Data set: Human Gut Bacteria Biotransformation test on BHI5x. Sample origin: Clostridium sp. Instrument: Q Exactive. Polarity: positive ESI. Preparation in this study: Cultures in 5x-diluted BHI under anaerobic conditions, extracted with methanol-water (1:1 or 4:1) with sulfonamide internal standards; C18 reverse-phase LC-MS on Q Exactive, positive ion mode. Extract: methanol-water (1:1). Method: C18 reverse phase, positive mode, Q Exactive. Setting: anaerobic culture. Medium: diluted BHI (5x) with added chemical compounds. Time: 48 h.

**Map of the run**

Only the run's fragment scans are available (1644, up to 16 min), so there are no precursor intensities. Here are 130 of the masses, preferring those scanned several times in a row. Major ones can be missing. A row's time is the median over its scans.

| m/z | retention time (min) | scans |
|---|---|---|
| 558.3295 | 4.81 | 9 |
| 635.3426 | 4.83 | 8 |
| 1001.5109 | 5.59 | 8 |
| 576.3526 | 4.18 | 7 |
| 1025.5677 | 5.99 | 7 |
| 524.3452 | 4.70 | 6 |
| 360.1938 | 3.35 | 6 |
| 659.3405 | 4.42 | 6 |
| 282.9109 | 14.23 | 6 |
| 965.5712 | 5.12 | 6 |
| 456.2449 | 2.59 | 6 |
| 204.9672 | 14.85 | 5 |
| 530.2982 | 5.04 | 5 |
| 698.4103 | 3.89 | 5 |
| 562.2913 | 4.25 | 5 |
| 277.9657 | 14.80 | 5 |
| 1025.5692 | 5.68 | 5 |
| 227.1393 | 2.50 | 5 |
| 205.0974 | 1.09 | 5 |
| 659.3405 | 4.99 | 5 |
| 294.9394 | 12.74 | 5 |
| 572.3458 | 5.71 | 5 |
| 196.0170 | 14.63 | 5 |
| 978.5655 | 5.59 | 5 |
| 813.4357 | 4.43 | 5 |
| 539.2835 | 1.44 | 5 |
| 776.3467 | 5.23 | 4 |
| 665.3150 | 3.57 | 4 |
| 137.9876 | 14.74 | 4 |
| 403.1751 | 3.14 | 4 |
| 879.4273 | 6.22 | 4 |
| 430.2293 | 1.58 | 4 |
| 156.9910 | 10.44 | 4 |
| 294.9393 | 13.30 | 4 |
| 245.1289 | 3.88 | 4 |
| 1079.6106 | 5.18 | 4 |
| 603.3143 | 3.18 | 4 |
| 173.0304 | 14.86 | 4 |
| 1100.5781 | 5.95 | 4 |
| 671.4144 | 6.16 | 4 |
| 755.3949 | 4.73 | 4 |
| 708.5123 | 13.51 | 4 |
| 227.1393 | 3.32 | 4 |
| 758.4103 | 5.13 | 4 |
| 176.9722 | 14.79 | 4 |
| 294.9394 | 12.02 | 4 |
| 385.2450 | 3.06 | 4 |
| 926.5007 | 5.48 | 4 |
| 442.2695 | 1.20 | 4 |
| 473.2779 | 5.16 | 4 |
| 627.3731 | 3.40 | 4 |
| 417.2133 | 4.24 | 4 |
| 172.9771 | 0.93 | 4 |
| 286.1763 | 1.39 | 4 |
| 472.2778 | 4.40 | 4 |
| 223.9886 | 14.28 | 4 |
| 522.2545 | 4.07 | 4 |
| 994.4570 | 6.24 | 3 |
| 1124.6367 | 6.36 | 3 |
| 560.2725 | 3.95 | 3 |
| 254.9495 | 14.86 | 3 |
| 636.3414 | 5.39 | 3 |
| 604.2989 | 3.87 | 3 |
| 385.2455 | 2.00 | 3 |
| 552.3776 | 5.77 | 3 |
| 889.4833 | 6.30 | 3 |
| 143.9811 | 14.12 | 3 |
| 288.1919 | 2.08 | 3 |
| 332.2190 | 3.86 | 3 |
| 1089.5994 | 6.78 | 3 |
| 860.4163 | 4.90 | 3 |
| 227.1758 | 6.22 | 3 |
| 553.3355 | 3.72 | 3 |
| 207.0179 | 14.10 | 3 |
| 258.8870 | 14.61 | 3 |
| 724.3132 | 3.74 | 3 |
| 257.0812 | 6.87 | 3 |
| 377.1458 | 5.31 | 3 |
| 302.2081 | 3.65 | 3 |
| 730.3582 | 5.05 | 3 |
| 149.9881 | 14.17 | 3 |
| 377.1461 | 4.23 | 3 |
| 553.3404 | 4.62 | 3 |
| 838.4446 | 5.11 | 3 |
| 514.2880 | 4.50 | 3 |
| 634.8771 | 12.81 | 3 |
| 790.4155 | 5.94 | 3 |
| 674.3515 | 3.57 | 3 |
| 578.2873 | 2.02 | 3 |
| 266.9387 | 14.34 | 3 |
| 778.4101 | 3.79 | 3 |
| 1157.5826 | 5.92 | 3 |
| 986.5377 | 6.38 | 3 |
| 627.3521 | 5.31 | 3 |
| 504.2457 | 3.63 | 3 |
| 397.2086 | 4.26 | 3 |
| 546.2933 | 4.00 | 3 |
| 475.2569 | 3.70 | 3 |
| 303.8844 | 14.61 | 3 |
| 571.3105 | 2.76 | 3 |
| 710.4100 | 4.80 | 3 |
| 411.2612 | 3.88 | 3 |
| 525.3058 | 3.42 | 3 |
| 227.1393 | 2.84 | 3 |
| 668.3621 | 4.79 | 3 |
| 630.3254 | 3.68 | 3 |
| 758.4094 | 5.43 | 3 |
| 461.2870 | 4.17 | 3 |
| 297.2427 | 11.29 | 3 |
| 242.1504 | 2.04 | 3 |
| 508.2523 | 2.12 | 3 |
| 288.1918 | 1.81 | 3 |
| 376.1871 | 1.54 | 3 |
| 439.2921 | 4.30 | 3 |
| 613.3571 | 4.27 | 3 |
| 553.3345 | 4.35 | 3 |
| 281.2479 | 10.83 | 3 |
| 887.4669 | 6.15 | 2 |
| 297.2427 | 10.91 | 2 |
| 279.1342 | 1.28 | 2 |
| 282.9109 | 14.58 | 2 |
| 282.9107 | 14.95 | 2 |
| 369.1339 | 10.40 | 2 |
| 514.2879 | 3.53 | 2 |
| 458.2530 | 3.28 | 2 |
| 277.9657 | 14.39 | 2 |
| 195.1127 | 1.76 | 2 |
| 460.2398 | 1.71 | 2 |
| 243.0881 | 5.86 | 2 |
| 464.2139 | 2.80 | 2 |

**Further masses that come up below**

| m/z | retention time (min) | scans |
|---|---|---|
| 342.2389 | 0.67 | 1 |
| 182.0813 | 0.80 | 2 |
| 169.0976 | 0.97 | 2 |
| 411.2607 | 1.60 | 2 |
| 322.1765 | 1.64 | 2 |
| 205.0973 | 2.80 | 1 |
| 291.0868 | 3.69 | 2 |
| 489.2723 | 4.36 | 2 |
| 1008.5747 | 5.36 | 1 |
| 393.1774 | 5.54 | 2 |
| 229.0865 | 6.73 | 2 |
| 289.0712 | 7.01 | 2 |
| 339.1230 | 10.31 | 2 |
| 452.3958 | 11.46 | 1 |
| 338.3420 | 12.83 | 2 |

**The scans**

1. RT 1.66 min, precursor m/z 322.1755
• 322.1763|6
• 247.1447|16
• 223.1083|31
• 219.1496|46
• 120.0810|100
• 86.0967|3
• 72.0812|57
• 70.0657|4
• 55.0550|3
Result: [M+H]+ of C16H23N3O4; probably Val-Phe-Gly, CC(C)C(N)C(=O)NC(Cc1ccccc1)C(=O)NCC(=O)O or a near isomer. Likely class: Polypeptides.
Peak assignments:
- 322.1763: precursor
- 247.1447: C14H19N2O2+
- 223.1083: C11H15N2O3+
- 219.1496: C13H19N2O+
- 120.0810: C8H10N+
- 72.0812: C4H10N+

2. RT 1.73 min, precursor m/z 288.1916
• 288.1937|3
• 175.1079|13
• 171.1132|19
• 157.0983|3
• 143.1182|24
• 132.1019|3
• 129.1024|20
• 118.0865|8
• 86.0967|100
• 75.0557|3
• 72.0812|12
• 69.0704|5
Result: [M+H]+ of C13H25N3O4; a weak lead is Ile-Gly-Val, CCC(C)C(N)C(=O)NCC(=O)NC(C(=O)O)C(C)C or something close to it. Likely class: Polypeptides.
Peak assignments:
- 288.1937: precursor
- 175.1079: C7H15N2O3+
- 171.1132: C8H15N2O2+
- 143.1182: C7H15N2O+
- 129.1024: C6H13N2O+
- 118.0865: C5H12NO2+
- 86.0967: C5H12N+
- 72.0812: C4H10N+
- 69.0704: C5H9+

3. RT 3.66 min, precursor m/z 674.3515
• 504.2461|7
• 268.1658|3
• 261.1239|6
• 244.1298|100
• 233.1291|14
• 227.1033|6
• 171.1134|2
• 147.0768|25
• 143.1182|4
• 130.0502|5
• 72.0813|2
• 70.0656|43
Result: [M+H]+ of C32H47N7O9; a weak lead is CC(N)C(=O)NC(C(=O)N1CCCC1C(=O)NC(Cc1ccc(O)cc1)C(=O)N1CCCC1C(=O)NC(CCC(N)=O)C(=O)O)C(C)C or something close to it. Likely class: Carboxylic acids and derivatives.
Peak assignments:
- 504.2461: C24H34N5O7+
- 261.1239: C14H17N2O3+
- 244.1298: C10H18N3O4+
- 233.1291: C13H17N2O2+
- 227.1033: C10H15N2O4+
- 147.0768: C5H11N2O3+
- 130.0502: C5H8NO3+
- 70.0656: C4H8N+
Ranked candidates for C32H47N7O9 [M+H]+:
- CC(N)C(=O)NC(C(=O)N1CCCC1C(=O)NC(Cc1ccc(O)cc1)C(=O)N1CCCC1C(=O)NC(CCC(N)=O)C(=O)O)C(C)C: 0.47
- not listed: 0.53

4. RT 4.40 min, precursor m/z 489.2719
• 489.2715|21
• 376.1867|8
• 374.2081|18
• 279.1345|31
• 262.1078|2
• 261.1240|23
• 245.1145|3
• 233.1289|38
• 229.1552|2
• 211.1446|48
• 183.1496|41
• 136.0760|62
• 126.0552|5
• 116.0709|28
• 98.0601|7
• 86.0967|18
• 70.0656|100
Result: [M+H]+ of C25H36N4O6; a weak lead is CC(C)CC(N)C(=O)N1CCCC1C(=O)NC(Cc1ccc(O)cc1)C(=O)N1CCCC1C(=O)O or something close to it. Likely class: Polypeptides.
Peak assignments:
- 489.2715: precursor
- 376.1867: C19H26N3O5+
- 374.2081: C20H28N3O4+
- 279.1345: C14H19N2O4+
- 261.1240: C14H17N2O3+
- 233.1289: C13H17N2O2+
- 211.1446: C11H19N2O2+
- 183.1496: C10H19N2O+
- 136.0760: C8H10NO+
- 126.0552: C6H8NO2+
- 116.0709: C5H10NO2+
- 98.0601: C5H8NO+
- 86.0967: C5H12N+
- 70.0656: C4H8N+

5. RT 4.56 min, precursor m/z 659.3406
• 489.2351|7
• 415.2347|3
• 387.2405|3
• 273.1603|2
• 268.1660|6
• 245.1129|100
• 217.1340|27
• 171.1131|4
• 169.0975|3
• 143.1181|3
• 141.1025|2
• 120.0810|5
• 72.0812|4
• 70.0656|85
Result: [M+H]+ of C32H46N6O9; a weak lead is CC(NC(=O)C(N)C(C)C)C(=O)N1CCCC1C(=O)NC(Cc1ccccc1)C(=O)N1CCCC1C(=O)NC(CCC(=O)O)C(=O)O or something close to it. Likely class: Carboxylic acids and derivatives.
Peak assignments:
- 489.2351: C24H33N4O7+
- 268.1660: C13H22N3O3+
- 245.1129: C10H17N2O5+
- 217.1340: C13H17N2O+
- 171.1131: C8H15N2O2+
- 120.0810: C8H10N+
- 70.0656: C4H8N+

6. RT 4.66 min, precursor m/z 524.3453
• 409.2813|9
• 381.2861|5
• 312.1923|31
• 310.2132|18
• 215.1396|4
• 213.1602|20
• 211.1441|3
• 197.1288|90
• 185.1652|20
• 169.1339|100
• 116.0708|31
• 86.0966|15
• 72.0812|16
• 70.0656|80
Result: [M+H]+ of C26H45N5O6; a weak lead is CC(C)CC(NC(=O)C(N)C(C)C)C(=O)N1CCCC1C(=O)NC(C(=O)N1CCCC1C(=O)O)C(C)C or something close to it. Likely class: Polypeptides.
Peak assignments:
- 409.2813: C21H37N4O4+
- 381.2861: C20H37N4O3+
- 312.1923: C15H26N3O4+
- 310.2132: C16H28N3O3+
- 213.1602: C11H21N2O2+
- 197.1288: C10H17N2O2+
- 185.1652: C10H21N2O+
- 169.1339: C9H17N2O+
- 116.0708: C5H10NO2+
- 86.0966: C5H12N+
- 72.0812: C4H10N+
- 70.0656: C4H8N+

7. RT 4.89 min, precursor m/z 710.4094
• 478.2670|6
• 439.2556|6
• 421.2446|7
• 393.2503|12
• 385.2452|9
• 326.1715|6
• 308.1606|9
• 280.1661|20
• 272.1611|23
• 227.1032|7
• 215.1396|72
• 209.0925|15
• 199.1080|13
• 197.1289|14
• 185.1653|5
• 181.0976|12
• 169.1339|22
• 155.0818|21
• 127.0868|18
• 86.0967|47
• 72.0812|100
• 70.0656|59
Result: [M+H]+ of C33H55N7O10; probably CC(C)CC(NC(=O)C(NC(=O)C1CCCN1C(=O)C(N)CCC(=O)O)C(C)C)C(=O)NCC(=O)N1CCCC1C(=O)NC(C(=O)O)C(C)C or a near isomer.
Peak assignments:
- 326.1715: C15H24N3O5+
- 308.1606: C15H22N3O4+
- 280.1661: C14H22N3O3+
- 272.1611: C12H22N3O4+
- 227.1032: C10H15N2O4+
- 215.1396: C10H19N2O3+
- 209.0925: C10H13N2O3+
- 199.1080: C9H15N2O3+
- 197.1289: C10H17N2O2+
- 185.1653: C10H21N2O+
- 181.0976: C9H13N2O2+
- 169.1339: C9H17N2O+
- 155.0818: C7H11N2O2+
- 127.0868: C6H11N2O+
- 86.0967: C5H12N+
- 72.0812: C4H10N+
- 70.0656: C4H8N+

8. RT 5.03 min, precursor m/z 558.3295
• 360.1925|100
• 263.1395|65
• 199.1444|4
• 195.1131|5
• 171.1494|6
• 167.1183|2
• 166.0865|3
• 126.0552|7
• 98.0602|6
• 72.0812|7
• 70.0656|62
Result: [M+H]+ of C29H43N5O6; probably CC(C)C(N)C(=O)NC(C(=O)N1CCCC1C(=O)N1CCCC1C(=O)NC(Cc1ccccc1)C(=O)O)C(C)C or a near isomer. Likely class: Polypeptides.
Peak assignments:
- 360.1925: C19H26N3O4+
- 263.1395: C14H19N2O3+
- 195.1131: C10H15N2O2+
- 171.1494: C9H19N2O+
- 126.0552: C6H8NO2+
- 98.0602: C5H8NO+
- 72.0812: C4H10N+
- 70.0656: C4H8N+

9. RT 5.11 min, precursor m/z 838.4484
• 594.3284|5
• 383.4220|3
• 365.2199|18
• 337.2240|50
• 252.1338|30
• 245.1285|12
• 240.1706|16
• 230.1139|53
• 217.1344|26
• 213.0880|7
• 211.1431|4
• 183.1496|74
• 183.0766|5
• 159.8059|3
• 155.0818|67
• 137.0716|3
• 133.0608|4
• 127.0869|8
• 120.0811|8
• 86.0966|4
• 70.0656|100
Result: [M+H]+ of C41H59N9O10; a weak lead is CCC(C)C(NC(=O)C1CCCN1C(=O)CNC(=O)C1CCCN1C(=O)C(Cc1ccccc1)NC(=O)C1CCCN1)C(=O)N1CCCC1C(=O)NC(CC(N)=O)C(=O)O or something close to it. Likely class: Peptidomimetics.
Peak assignments:
- 245.1285: C14H17N2O2+
- 240.1706: C12H22N3O2+
- 230.1139: C9H16N3O4+
- 217.1344: C13H17N2O+
- 183.1496: C10H19N2O+
- 183.0766: C8H11N2O3+
- 155.0818: C7H11N2O2+
- 133.0608: C4H9N2O3+
- 127.0869: C6H11N2O+
- 120.0811: C8H10N+
- 70.0656: C4H8N+
Ranked candidates for C41H59N9O10 [M+H]+:
- CCC(C)C(NC(=O)C1CCCN1C(=O)CNC(=O)C1CCCN1C(=O)C(Cc1ccccc1)NC(=O)C1CCCN1)C(=O)N1CCCC1C(=O)NC(CC(N)=O)C(=O)O: 0.42
- CC(C)CC(NC(=O)C1CCCN1C(=O)CNC(=O)C1CCCN1C(=O)C(Cc1ccccc1)NC(=O)C1CCCN1)C(=O)N1CCCC1C(=O)NC(CC(N)=O)C(=O)O (in silico): 0.03
- not listed: 0.55

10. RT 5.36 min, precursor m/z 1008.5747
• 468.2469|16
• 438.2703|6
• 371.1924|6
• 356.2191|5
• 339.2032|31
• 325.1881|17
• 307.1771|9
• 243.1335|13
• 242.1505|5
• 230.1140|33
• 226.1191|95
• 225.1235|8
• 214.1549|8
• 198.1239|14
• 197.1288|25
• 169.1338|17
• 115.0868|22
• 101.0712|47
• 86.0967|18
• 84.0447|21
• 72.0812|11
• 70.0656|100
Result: [M+H]+ of C46H77N11O14; a weak lead is CCC(C)C(NC(=O)C(CCC(=O)O)NC(=O)C(CC(C)C)NC(=O)C(CCC(N)=O)NC(=O)C1CCCN1C(=O)C(N)C(C)C)C(=O)NC(C(=O)N1CCCC1C(=O)NC(CC(N)=O)C(=O)O)C(C)C or something close to it.
Peak assignments:
- 438.2703: C20H40NO9+
- 307.1771: C15H23N4O3+
- 242.1505: C11H20N3O3+
- 230.1140: C9H16N3O4+
- 226.1191: C10H16N3O3+
- 225.1235: C11H17N2O3+
- 214.1549: C10H20N3O2+
- 198.1239: C9H16N3O2+
- 197.1288: C10H17N2O2+
- 169.1338: C9H17N2O+
- 115.0868: C5H11N2O+
- 101.0712: C4H9N2O+
- 86.0967: C5H12N+
- 84.0447: C4H6NO+
- 72.0812: C4H10N+
- 70.0656: C4H8N+
Ranked candidates for C46H77N11O14 [M+H]+:
- CCC(C)C(NC(=O)C(CCC(=O)O)NC(=O)C(CC(C)C)NC(=O)C(CCC(N)=O)NC(=O)C1CCCN1C(=O)C(N)C(C)C)C(=O)NC(C(=O)N1CCCC1C(=O)NC(CC(N)=O)C(=O)O)C(C)C: 0.24
- not listed: 0.76

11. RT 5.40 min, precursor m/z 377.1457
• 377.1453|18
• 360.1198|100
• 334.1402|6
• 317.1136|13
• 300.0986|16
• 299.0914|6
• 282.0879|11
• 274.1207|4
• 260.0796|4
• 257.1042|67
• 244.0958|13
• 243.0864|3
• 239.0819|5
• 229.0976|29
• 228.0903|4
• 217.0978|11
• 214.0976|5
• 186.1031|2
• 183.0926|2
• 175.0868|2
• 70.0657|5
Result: [M+H]+ of C17H20N4O6, probably Riboflavin, Cc1cc2nc3c(=O)[nH]c(=O)nc-3n(CC(O)C(O)C(O)CO)c2cc1C. Likely class: Pteridines and derivatives.
Peak assignments:
- 377.1453: precursor
- 360.1198: C17H18N3O6+
- 334.1402: C16H20N3O5+
- 317.1136: C16H17N2O5+
- 300.0986: C15H14N3O4+
- 282.0879: C15H12N3O3+
- 257.1042: C13H13N4O2+ (piece *Cn1c2nc(=O)[nH]c(=O)c-2nc2cc(C)c(C)cc21)
- 244.0958: C12H12N4O2+•
- 239.0819: C14H11N2O2+
- 229.0976: C13H13N2O2+
- 217.0978: C12H13N2O2+
- 214.0976: C12H12N3O+
- 70.0657: C4H8N+
Ranked candidates for C17H20N4O6 [M+H]+:
- Riboflavin, Cc1cc2nc3c(=O)[nH]c(=O)nc-3n(CC(O)C(O)C(O)CO)c2cc1C: 0.83
- not listed: 0.17

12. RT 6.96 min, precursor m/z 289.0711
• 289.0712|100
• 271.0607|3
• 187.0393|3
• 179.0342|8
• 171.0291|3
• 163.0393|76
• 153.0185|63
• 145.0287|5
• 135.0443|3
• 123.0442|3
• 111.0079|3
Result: [M+H]+ of C15H12O6; probably Eriodictyol, O=C1CC(c2ccc(O)c(O)c2)Oc2cc(O)cc(O)c21 or a near isomer. Likely class: Linear 1,3-diarylpropanoids.
Peak assignments:
- 289.0712: precursor
- 271.0607: C15H11O5+
- 187.0393: C11H7O3+
- 179.0342: C9H7O4+
- 171.0291: C7H7O5+
- 163.0393: C9H7O3+
- 153.0185: C7H5O4+
- 145.0287: C9H5O2+
- 135.0443: C8H7O2+
- 111.0079: C5H3O3+
Ranked candidates for C15H12O6 [M+H]+:
- Eriodictyol, O=C1CC(c2ccc(O)c(O)c2)Oc2cc(O)cc(O)c21: 0.47
- 2',3,4,4',6'-pentahydroxychalcone, O=C(C=Cc1ccc(O)c(O)c1)c1c(O)cc(O)cc1O: 0.22
- not listed: 0.31

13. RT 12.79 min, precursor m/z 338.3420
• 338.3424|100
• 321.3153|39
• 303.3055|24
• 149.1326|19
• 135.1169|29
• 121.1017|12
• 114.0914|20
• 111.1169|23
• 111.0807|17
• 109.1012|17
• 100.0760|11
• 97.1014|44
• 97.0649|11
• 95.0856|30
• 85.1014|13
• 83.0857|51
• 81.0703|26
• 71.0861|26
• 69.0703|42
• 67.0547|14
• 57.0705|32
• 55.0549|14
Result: [M+H]+ of FA 22:1 amide, C22H43NO; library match, given at the level the spectrum supports. (fatty acid amide).
Peak assignments:
- 338.3424: precursor
- 321.3153: C22H41O+
- 303.3055: C22H39+
- 149.1326: C11H17+
- 135.1169: C10H15+
- 121.1017: C9H13+
- 114.0914: C6H12NO+
- 111.1169: C8H15+
- 111.0807: C7H11O+
- 109.1012: C8H13+
- 100.0760: C5H10NO+
- 97.1014: C7H13+
- 97.0649: C6H9O+
- 95.0856: C7H11+
- 85.1014: C6H13+
- 83.0857: C6H11+
- 81.0703: C6H9+
- 71.0861: C5H11+
- 69.0703: C5H9+
- 67.0547: C5H7+
- 57.0705: C4H9+
- 55.0549: C4H7+

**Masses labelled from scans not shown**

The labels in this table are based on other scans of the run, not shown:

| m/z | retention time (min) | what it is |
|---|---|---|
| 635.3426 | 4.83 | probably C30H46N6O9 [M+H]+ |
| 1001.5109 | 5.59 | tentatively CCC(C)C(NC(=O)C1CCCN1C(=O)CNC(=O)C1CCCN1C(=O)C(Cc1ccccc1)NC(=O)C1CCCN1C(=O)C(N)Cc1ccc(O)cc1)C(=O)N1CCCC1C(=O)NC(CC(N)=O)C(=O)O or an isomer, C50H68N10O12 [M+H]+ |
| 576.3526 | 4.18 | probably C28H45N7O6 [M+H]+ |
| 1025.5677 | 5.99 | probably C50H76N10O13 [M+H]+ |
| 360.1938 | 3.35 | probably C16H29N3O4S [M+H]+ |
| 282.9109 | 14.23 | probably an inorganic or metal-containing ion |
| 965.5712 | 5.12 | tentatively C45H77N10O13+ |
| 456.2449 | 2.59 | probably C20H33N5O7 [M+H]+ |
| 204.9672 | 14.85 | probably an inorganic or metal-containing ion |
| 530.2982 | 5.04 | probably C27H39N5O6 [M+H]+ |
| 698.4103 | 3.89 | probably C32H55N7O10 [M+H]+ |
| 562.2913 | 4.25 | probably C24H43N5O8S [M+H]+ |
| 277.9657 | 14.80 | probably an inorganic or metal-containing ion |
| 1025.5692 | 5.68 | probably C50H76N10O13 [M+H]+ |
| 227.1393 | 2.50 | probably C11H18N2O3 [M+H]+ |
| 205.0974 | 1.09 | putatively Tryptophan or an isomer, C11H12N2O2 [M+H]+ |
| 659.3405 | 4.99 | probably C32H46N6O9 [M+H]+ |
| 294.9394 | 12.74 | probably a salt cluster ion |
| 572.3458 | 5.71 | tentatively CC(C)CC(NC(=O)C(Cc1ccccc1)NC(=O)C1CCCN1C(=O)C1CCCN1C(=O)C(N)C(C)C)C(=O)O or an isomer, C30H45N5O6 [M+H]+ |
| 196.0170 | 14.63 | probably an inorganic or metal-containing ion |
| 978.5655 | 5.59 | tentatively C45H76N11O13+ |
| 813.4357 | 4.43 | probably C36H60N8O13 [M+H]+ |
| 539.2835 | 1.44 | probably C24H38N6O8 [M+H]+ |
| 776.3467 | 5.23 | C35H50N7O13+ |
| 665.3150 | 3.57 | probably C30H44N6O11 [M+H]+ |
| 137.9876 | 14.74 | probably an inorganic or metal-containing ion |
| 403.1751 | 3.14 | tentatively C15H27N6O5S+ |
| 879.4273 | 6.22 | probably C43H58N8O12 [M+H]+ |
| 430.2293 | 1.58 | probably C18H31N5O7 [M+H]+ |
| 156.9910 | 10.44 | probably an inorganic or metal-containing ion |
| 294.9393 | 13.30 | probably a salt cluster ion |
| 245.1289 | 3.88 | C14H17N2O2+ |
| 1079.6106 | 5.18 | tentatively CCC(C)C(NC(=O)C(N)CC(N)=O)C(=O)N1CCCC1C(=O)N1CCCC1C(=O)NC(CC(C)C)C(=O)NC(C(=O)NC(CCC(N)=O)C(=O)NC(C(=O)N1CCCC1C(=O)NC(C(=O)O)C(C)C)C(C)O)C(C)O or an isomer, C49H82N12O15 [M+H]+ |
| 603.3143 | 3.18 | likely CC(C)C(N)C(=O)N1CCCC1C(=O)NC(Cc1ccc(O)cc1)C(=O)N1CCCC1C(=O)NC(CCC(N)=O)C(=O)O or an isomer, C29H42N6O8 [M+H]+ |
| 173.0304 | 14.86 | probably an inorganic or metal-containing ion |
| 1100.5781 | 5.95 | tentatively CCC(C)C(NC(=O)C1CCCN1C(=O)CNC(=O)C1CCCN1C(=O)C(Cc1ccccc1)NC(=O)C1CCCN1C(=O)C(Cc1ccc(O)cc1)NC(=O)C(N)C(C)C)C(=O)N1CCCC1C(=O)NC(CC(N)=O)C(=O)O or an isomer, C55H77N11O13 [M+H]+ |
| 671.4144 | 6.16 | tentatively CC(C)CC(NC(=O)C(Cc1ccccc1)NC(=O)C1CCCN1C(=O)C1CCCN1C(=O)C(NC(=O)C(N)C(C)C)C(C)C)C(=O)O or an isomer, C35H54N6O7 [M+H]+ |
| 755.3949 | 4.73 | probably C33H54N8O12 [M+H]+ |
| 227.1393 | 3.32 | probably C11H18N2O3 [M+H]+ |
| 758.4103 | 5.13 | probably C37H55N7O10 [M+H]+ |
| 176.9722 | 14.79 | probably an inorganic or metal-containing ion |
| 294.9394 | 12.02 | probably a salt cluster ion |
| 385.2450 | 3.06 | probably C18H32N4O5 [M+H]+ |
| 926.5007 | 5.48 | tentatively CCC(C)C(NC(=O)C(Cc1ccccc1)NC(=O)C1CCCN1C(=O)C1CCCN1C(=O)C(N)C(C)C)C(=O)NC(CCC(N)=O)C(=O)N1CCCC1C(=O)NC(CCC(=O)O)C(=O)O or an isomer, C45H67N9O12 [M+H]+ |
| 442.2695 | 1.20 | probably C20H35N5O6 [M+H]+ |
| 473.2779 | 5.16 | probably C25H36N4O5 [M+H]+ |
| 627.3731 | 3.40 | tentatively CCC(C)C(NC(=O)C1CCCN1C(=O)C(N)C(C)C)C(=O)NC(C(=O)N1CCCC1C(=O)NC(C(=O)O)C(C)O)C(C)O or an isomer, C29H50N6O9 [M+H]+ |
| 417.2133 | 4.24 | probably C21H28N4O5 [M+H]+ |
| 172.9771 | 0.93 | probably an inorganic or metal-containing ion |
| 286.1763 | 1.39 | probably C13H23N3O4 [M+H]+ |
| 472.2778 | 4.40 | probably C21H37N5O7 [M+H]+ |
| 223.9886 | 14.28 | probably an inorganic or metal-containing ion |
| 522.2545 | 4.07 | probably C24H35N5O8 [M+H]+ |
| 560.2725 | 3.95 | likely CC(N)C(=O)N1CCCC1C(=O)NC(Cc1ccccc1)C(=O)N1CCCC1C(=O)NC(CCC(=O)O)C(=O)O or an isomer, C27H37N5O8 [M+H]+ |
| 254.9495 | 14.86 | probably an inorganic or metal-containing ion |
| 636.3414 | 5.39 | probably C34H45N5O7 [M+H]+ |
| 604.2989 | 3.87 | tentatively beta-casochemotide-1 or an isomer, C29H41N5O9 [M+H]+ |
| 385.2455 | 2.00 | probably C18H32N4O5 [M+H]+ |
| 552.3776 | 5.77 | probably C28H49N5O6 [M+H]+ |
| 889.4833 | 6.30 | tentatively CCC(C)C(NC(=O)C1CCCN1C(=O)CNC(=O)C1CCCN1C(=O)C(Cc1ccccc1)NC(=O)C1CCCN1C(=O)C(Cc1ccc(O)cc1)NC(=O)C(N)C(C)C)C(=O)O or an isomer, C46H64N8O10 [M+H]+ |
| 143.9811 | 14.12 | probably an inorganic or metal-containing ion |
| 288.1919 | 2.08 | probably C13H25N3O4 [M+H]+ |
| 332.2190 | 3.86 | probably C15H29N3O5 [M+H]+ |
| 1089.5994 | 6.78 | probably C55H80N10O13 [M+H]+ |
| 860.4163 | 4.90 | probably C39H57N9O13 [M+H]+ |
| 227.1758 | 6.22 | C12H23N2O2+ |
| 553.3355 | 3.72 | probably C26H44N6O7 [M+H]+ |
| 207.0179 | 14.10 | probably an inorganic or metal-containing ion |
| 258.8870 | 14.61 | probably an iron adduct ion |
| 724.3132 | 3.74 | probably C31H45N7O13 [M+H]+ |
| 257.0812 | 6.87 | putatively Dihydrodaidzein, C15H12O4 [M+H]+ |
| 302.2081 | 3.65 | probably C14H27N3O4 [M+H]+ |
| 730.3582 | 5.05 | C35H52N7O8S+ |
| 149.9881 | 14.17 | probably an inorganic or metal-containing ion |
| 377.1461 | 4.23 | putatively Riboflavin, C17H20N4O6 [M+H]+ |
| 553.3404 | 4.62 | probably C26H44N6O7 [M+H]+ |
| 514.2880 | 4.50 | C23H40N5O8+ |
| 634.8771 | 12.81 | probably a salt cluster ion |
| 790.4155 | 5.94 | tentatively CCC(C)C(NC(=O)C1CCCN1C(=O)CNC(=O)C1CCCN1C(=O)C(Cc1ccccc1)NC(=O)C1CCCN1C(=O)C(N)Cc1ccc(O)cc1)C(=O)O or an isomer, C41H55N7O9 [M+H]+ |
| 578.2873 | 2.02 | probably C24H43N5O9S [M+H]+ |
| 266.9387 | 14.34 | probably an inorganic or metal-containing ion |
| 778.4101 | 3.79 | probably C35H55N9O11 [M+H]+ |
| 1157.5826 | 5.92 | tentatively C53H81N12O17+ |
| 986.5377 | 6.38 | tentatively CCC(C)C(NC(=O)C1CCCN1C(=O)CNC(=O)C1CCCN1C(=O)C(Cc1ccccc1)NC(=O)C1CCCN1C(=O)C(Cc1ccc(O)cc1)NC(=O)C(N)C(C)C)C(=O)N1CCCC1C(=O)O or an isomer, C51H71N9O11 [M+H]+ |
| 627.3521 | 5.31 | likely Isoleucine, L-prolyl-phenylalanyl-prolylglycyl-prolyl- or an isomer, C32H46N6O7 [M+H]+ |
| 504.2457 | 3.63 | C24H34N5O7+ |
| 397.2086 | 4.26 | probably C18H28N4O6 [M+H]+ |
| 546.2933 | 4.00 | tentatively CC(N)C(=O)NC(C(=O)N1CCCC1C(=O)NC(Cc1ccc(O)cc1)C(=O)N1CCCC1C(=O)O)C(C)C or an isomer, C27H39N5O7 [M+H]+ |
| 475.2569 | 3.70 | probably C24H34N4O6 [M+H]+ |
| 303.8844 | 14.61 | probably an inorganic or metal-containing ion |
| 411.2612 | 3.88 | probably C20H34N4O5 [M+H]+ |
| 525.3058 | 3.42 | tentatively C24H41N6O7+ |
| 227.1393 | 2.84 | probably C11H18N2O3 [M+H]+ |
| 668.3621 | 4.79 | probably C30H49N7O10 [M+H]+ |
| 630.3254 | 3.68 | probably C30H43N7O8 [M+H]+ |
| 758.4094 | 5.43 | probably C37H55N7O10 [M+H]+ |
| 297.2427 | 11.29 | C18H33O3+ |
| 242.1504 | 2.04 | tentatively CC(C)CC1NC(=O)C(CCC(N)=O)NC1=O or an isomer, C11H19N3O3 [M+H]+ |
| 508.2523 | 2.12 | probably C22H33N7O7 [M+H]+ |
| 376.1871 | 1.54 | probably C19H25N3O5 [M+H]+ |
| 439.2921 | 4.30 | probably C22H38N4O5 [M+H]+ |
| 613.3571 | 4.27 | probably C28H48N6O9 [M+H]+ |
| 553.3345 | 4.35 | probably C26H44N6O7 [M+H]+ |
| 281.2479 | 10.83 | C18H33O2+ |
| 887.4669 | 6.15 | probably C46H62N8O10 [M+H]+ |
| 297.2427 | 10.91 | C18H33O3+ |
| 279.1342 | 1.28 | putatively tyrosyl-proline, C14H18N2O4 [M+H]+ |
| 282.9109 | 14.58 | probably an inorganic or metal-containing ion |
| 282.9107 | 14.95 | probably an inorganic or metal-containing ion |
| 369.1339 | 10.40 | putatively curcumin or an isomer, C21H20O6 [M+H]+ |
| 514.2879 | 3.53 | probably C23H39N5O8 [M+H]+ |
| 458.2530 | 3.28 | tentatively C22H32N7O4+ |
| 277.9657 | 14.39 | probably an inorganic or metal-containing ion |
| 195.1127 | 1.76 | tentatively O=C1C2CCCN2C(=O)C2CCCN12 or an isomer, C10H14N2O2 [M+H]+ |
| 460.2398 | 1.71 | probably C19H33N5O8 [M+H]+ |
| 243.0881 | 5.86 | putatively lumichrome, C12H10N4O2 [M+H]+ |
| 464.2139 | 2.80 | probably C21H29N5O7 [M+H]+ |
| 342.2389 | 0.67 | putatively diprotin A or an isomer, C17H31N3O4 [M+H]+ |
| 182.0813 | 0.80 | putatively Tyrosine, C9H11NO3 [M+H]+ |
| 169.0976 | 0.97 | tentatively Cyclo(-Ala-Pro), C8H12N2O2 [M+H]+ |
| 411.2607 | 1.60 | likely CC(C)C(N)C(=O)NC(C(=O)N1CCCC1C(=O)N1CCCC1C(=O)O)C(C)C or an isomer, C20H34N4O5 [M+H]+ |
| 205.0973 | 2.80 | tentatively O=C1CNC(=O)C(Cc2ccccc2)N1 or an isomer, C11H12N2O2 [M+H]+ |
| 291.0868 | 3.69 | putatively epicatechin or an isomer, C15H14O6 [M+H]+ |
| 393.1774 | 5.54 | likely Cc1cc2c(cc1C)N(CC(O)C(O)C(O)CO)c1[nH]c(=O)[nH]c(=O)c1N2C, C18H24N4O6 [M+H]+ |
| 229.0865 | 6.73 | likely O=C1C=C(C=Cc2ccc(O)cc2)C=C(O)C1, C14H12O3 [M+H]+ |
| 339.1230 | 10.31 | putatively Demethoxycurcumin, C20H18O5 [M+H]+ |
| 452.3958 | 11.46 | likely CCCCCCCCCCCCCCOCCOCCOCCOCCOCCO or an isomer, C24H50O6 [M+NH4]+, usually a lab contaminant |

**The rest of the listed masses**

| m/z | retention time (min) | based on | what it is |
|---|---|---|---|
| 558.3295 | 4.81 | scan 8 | likely CC(C)C(N)C(=O)NC(C(=O)N1CCCC1C(=O)N1CCCC1C(=O)NC(Cc1ccccc1)C(=O)O)C(C)C or an isomer, C29H43N5O6 [M+H]+ |
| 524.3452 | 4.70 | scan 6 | tentatively CC(C)CC(NC(=O)C(N)C(C)C)C(=O)N1CCCC1C(=O)NC(C(=O)N1CCCC1C(=O)O)C(C)C or an isomer, C26H45N5O6 [M+H]+ |
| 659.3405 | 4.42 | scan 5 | tentatively CC(NC(=O)C(N)C(C)C)C(=O)N1CCCC1C(=O)NC(Cc1ccccc1)C(=O)N1CCCC1C(=O)NC(CCC(=O)O)C(=O)O or an isomer, C32H46N6O9 [M+H]+ |
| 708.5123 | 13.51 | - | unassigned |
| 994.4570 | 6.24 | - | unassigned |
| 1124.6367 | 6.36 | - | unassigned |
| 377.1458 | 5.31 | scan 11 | likely Riboflavin, C17H20N4O6 [M+H]+ |
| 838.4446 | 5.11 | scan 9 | tentatively CCC(C)C(NC(=O)C1CCCN1C(=O)CNC(=O)C1CCCN1C(=O)C(Cc1ccccc1)NC(=O)C1CCCN1)C(=O)N1CCCC1C(=O)NC(CC(N)=O)C(=O)O or an isomer, C41H59N9O10 [M+H]+ |
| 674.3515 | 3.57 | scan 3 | tentatively CC(N)C(=O)NC(C(=O)N1CCCC1C(=O)NC(Cc1ccc(O)cc1)C(=O)N1CCCC1C(=O)NC(CCC(N)=O)C(=O)O)C(C)C or an isomer, C32H47N7O9 [M+H]+ |
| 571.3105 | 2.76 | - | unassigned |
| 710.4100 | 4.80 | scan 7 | likely CC(C)CC(NC(=O)C(NC(=O)C1CCCN1C(=O)C(N)CCC(=O)O)C(C)C)C(=O)NCC(=O)N1CCCC1C(=O)NC(C(=O)O)C(C)C or an isomer, C33H55N7O10 [M+H]+ |
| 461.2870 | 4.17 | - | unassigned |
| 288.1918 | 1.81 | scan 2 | tentatively Ile-Gly-Val or an isomer, C13H25N3O4 [M+H]+ |
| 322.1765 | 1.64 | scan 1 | likely Val-Phe-Gly or an isomer, C16H23N3O4 [M+H]+ |
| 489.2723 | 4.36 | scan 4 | tentatively CC(C)CC(N)C(=O)N1CCCC1C(=O)NC(Cc1ccc(O)cc1)C(=O)N1CCCC1C(=O)O or an isomer, C25H36N4O6 [M+H]+ |
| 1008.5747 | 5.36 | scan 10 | tentatively CCC(C)C(NC(=O)C(CCC(=O)O)NC(=O)C(CC(C)C)NC(=O)C(CCC(N)=O)NC(=O)C1CCCN1C(=O)C(N)C(C)C)C(=O)NC(C(=O)N1CCCC1C(=O)NC(CC(N)=O)C(=O)O)C(C)C or an isomer, C46H77N11O14 [M+H]+ |
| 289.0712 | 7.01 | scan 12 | likely Eriodictyol or an isomer, C15H12O6 [M+H]+ |
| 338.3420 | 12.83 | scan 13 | putatively FA 22:1 amide, C22H43NO [M+H]+, usually a lab contaminant |

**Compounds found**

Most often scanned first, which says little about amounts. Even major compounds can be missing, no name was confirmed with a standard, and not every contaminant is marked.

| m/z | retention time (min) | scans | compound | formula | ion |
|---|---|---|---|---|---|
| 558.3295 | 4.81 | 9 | likely CC(C)C(N)C(=O)NC(C(=O)N1CCCC1C(=O)N1CCCC1C(=O)NC(Cc1ccccc1)C(=O)O)C(C)C or an isomer | C29H43N5O6 | [M+H]+ |
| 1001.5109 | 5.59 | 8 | tentatively CCC(C)C(NC(=O)C1CCCN1C(=O)CNC(=O)C1CCCN1C(=O)C(Cc1ccccc1)NC(=O)C1CCCN1C(=O)C(N)Cc1ccc(O)cc1)C(=O)N1CCCC1C(=O)NC(CC(N)=O)C(=O)O or an isomer | C50H68N10O12 | [M+H]+ |
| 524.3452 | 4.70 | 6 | tentatively CC(C)CC(NC(=O)C(N)C(C)C)C(=O)N1CCCC1C(=O)NC(C(=O)N1CCCC1C(=O)O)C(C)C or an isomer | C26H45N5O6 | [M+H]+ |
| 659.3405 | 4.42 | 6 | tentatively CC(NC(=O)C(N)C(C)C)C(=O)N1CCCC1C(=O)NC(Cc1ccccc1)C(=O)N1CCCC1C(=O)NC(CCC(=O)O)C(=O)O or an isomer | C32H46N6O9 | [M+H]+ |
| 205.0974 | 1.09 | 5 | putatively Tryptophan or an isomer | C11H12N2O2 | [M+H]+ |
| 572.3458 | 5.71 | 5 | tentatively CC(C)CC(NC(=O)C(Cc1ccccc1)NC(=O)C1CCCN1C(=O)C1CCCN1C(=O)C(N)C(C)C)C(=O)O or an isomer | C30H45N5O6 | [M+H]+ |
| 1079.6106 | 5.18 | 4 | tentatively CCC(C)C(NC(=O)C(N)CC(N)=O)C(=O)N1CCCC1C(=O)N1CCCC1C(=O)NC(CC(C)C)C(=O)NC(C(=O)NC(CCC(N)=O)C(=O)NC(C(=O)N1CCCC1C(=O)NC(C(=O)O)C(C)C)C(C)O)C(C)O or an isomer | C49H82N12O15 | [M+H]+ |
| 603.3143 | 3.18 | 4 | likely CC(C)C(N)C(=O)N1CCCC1C(=O)NC(Cc1ccc(O)cc1)C(=O)N1CCCC1C(=O)NC(CCC(N)=O)C(=O)O or an isomer | C29H42N6O8 | [M+H]+ |
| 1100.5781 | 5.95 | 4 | tentatively CCC(C)C(NC(=O)C1CCCN1C(=O)CNC(=O)C1CCCN1C(=O)C(Cc1ccccc1)NC(=O)C1CCCN1C(=O)C(Cc1ccc(O)cc1)NC(=O)C(N)C(C)C)C(=O)N1CCCC1C(=O)NC(CC(N)=O)C(=O)O or an isomer | C55H77N11O13 | [M+H]+ |
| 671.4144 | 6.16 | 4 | tentatively CC(C)CC(NC(=O)C(Cc1ccccc1)NC(=O)C1CCCN1C(=O)C1CCCN1C(=O)C(NC(=O)C(N)C(C)C)C(C)C)C(=O)O or an isomer | C35H54N6O7 | [M+H]+ |
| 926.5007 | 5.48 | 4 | tentatively CCC(C)C(NC(=O)C(Cc1ccccc1)NC(=O)C1CCCN1C(=O)C1CCCN1C(=O)C(N)C(C)C)C(=O)NC(CCC(N)=O)C(=O)N1CCCC1C(=O)NC(CCC(=O)O)C(=O)O or an isomer | C45H67N9O12 | [M+H]+ |
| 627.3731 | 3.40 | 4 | tentatively CCC(C)C(NC(=O)C1CCCN1C(=O)C(N)C(C)C)C(=O)NC(C(=O)N1CCCC1C(=O)NC(C(=O)O)C(C)O)C(C)O or an isomer | C29H50N6O9 | [M+H]+ |
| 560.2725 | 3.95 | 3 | likely CC(N)C(=O)N1CCCC1C(=O)NC(Cc1ccccc1)C(=O)N1CCCC1C(=O)NC(CCC(=O)O)C(=O)O or an isomer | C27H37N5O8 | [M+H]+ |
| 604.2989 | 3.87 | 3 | tentatively beta-casochemotide-1 or an isomer | C29H41N5O9 | [M+H]+ |
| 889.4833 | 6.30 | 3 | tentatively CCC(C)C(NC(=O)C1CCCN1C(=O)CNC(=O)C1CCCN1C(=O)C(Cc1ccccc1)NC(=O)C1CCCN1C(=O)C(Cc1ccc(O)cc1)NC(=O)C(N)C(C)C)C(=O)O or an isomer | C46H64N8O10 | [M+H]+ |
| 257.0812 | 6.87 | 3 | putatively Dihydrodaidzein | C15H12O4 | [M+H]+ |
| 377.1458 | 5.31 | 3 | likely Riboflavin | C17H20N4O6 | [M+H]+ |
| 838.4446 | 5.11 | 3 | tentatively CCC(C)C(NC(=O)C1CCCN1C(=O)CNC(=O)C1CCCN1C(=O)C(Cc1ccccc1)NC(=O)C1CCCN1)C(=O)N1CCCC1C(=O)NC(CC(N)=O)C(=O)O or an isomer | C41H59N9O10 | [M+H]+ |
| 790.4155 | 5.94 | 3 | tentatively CCC(C)C(NC(=O)C1CCCN1C(=O)CNC(=O)C1CCCN1C(=O)C(Cc1ccccc1)NC(=O)C1CCCN1C(=O)C(N)Cc1ccc(O)cc1)C(=O)O or an isomer | C41H55N7O9 | [M+H]+ |
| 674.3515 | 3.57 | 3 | tentatively CC(N)C(=O)NC(C(=O)N1CCCC1C(=O)NC(Cc1ccc(O)cc1)C(=O)N1CCCC1C(=O)NC(CCC(N)=O)C(=O)O)C(C)C or an isomer | C32H47N7O9 | [M+H]+ |
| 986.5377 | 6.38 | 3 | tentatively CCC(C)C(NC(=O)C1CCCN1C(=O)CNC(=O)C1CCCN1C(=O)C(Cc1ccccc1)NC(=O)C1CCCN1C(=O)C(Cc1ccc(O)cc1)NC(=O)C(N)C(C)C)C(=O)N1CCCC1C(=O)O or an isomer | C51H71N9O11 | [M+H]+ |
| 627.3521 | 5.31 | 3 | likely Isoleucine, L-prolyl-phenylalanyl-prolylglycyl-prolyl- or an isomer | C32H46N6O7 | [M+H]+ |
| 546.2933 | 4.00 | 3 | tentatively CC(N)C(=O)NC(C(=O)N1CCCC1C(=O)NC(Cc1ccc(O)cc1)C(=O)N1CCCC1C(=O)O)C(C)C or an isomer | C27H39N5O7 | [M+H]+ |
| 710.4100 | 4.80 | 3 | likely CC(C)CC(NC(=O)C(NC(=O)C1CCCN1C(=O)C(N)CCC(=O)O)C(C)C)C(=O)NCC(=O)N1CCCC1C(=O)NC(C(=O)O)C(C)C or an isomer | C33H55N7O10 | [M+H]+ |
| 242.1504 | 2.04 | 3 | tentatively CC(C)CC1NC(=O)C(CCC(N)=O)NC1=O or an isomer | C11H19N3O3 | [M+H]+ |
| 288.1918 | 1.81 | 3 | tentatively Ile-Gly-Val or an isomer | C13H25N3O4 | [M+H]+ |
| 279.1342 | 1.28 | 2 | putatively tyrosyl-proline | C14H18N2O4 | [M+H]+ |
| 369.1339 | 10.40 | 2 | putatively curcumin or an isomer | C21H20O6 | [M+H]+ |
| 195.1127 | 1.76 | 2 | tentatively O=C1C2CCCN2C(=O)C2CCCN12 or an isomer | C10H14N2O2 | [M+H]+ |
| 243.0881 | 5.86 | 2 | putatively lumichrome | C12H10N4O2 | [M+H]+ |
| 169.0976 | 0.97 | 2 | tentatively Cyclo(-Ala-Pro) | C8H12N2O2 | [M+H]+ |
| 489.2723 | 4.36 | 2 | tentatively CC(C)CC(N)C(=O)N1CCCC1C(=O)NC(Cc1ccc(O)cc1)C(=O)N1CCCC1C(=O)O or an isomer | C25H36N4O6 | [M+H]+ |
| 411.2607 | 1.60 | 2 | likely CC(C)C(N)C(=O)NC(C(=O)N1CCCC1C(=O)N1CCCC1C(=O)O)C(C)C or an isomer | C20H34N4O5 | [M+H]+ |
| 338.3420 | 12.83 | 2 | putatively FA 22:1 amide, usually a lab contaminant | C22H43NO | [M+H]+ |
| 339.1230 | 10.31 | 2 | putatively Demethoxycurcumin | C20H18O5 | [M+H]+ |
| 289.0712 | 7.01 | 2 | likely Eriodictyol or an isomer | C15H12O6 | [M+H]+ |
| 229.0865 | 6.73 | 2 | likely O=C1C=C(C=Cc2ccc(O)cc2)C=C(O)C1 | C14H12O3 | [M+H]+ |
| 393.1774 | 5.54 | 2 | likely Cc1cc2c(cc1C)N(CC(O)C(O)C(O)CO)c1[nH]c(=O)[nH]c(=O)c1N2C | C18H24N4O6 | [M+H]+ |
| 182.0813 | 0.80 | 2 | putatively Tyrosine | C9H11NO3 | [M+H]+ |
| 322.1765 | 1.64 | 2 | likely Val-Phe-Gly or an isomer | C16H23N3O4 | [M+H]+ |
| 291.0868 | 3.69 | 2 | putatively epicatechin or an isomer | C15H14O6 | [M+H]+ |
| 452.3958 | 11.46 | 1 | likely CCCCCCCCCCCCCCOCCOCCOCCOCCOCCO or an isomer, usually a lab contaminant | C24H50O6 | [M+NH4]+ |
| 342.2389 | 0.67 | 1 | putatively diprotin A or an isomer | C17H31N3O4 | [M+H]+ |
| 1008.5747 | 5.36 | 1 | tentatively CCC(C)C(NC(=O)C(CCC(=O)O)NC(=O)C(CC(C)C)NC(=O)C(CCC(N)=O)NC(=O)C1CCCN1C(=O)C(N)C(C)C)C(=O)NC(C(=O)N1CCCC1C(=O)NC(CC(N)=O)C(=O)O)C(C)C or an isomer | C46H77N11O14 | [M+H]+ |
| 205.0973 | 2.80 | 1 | tentatively O=C1CNC(=O)C(Cc2ccccc2)N1 or an isomer | C11H12N2O2 | [M+H]+ |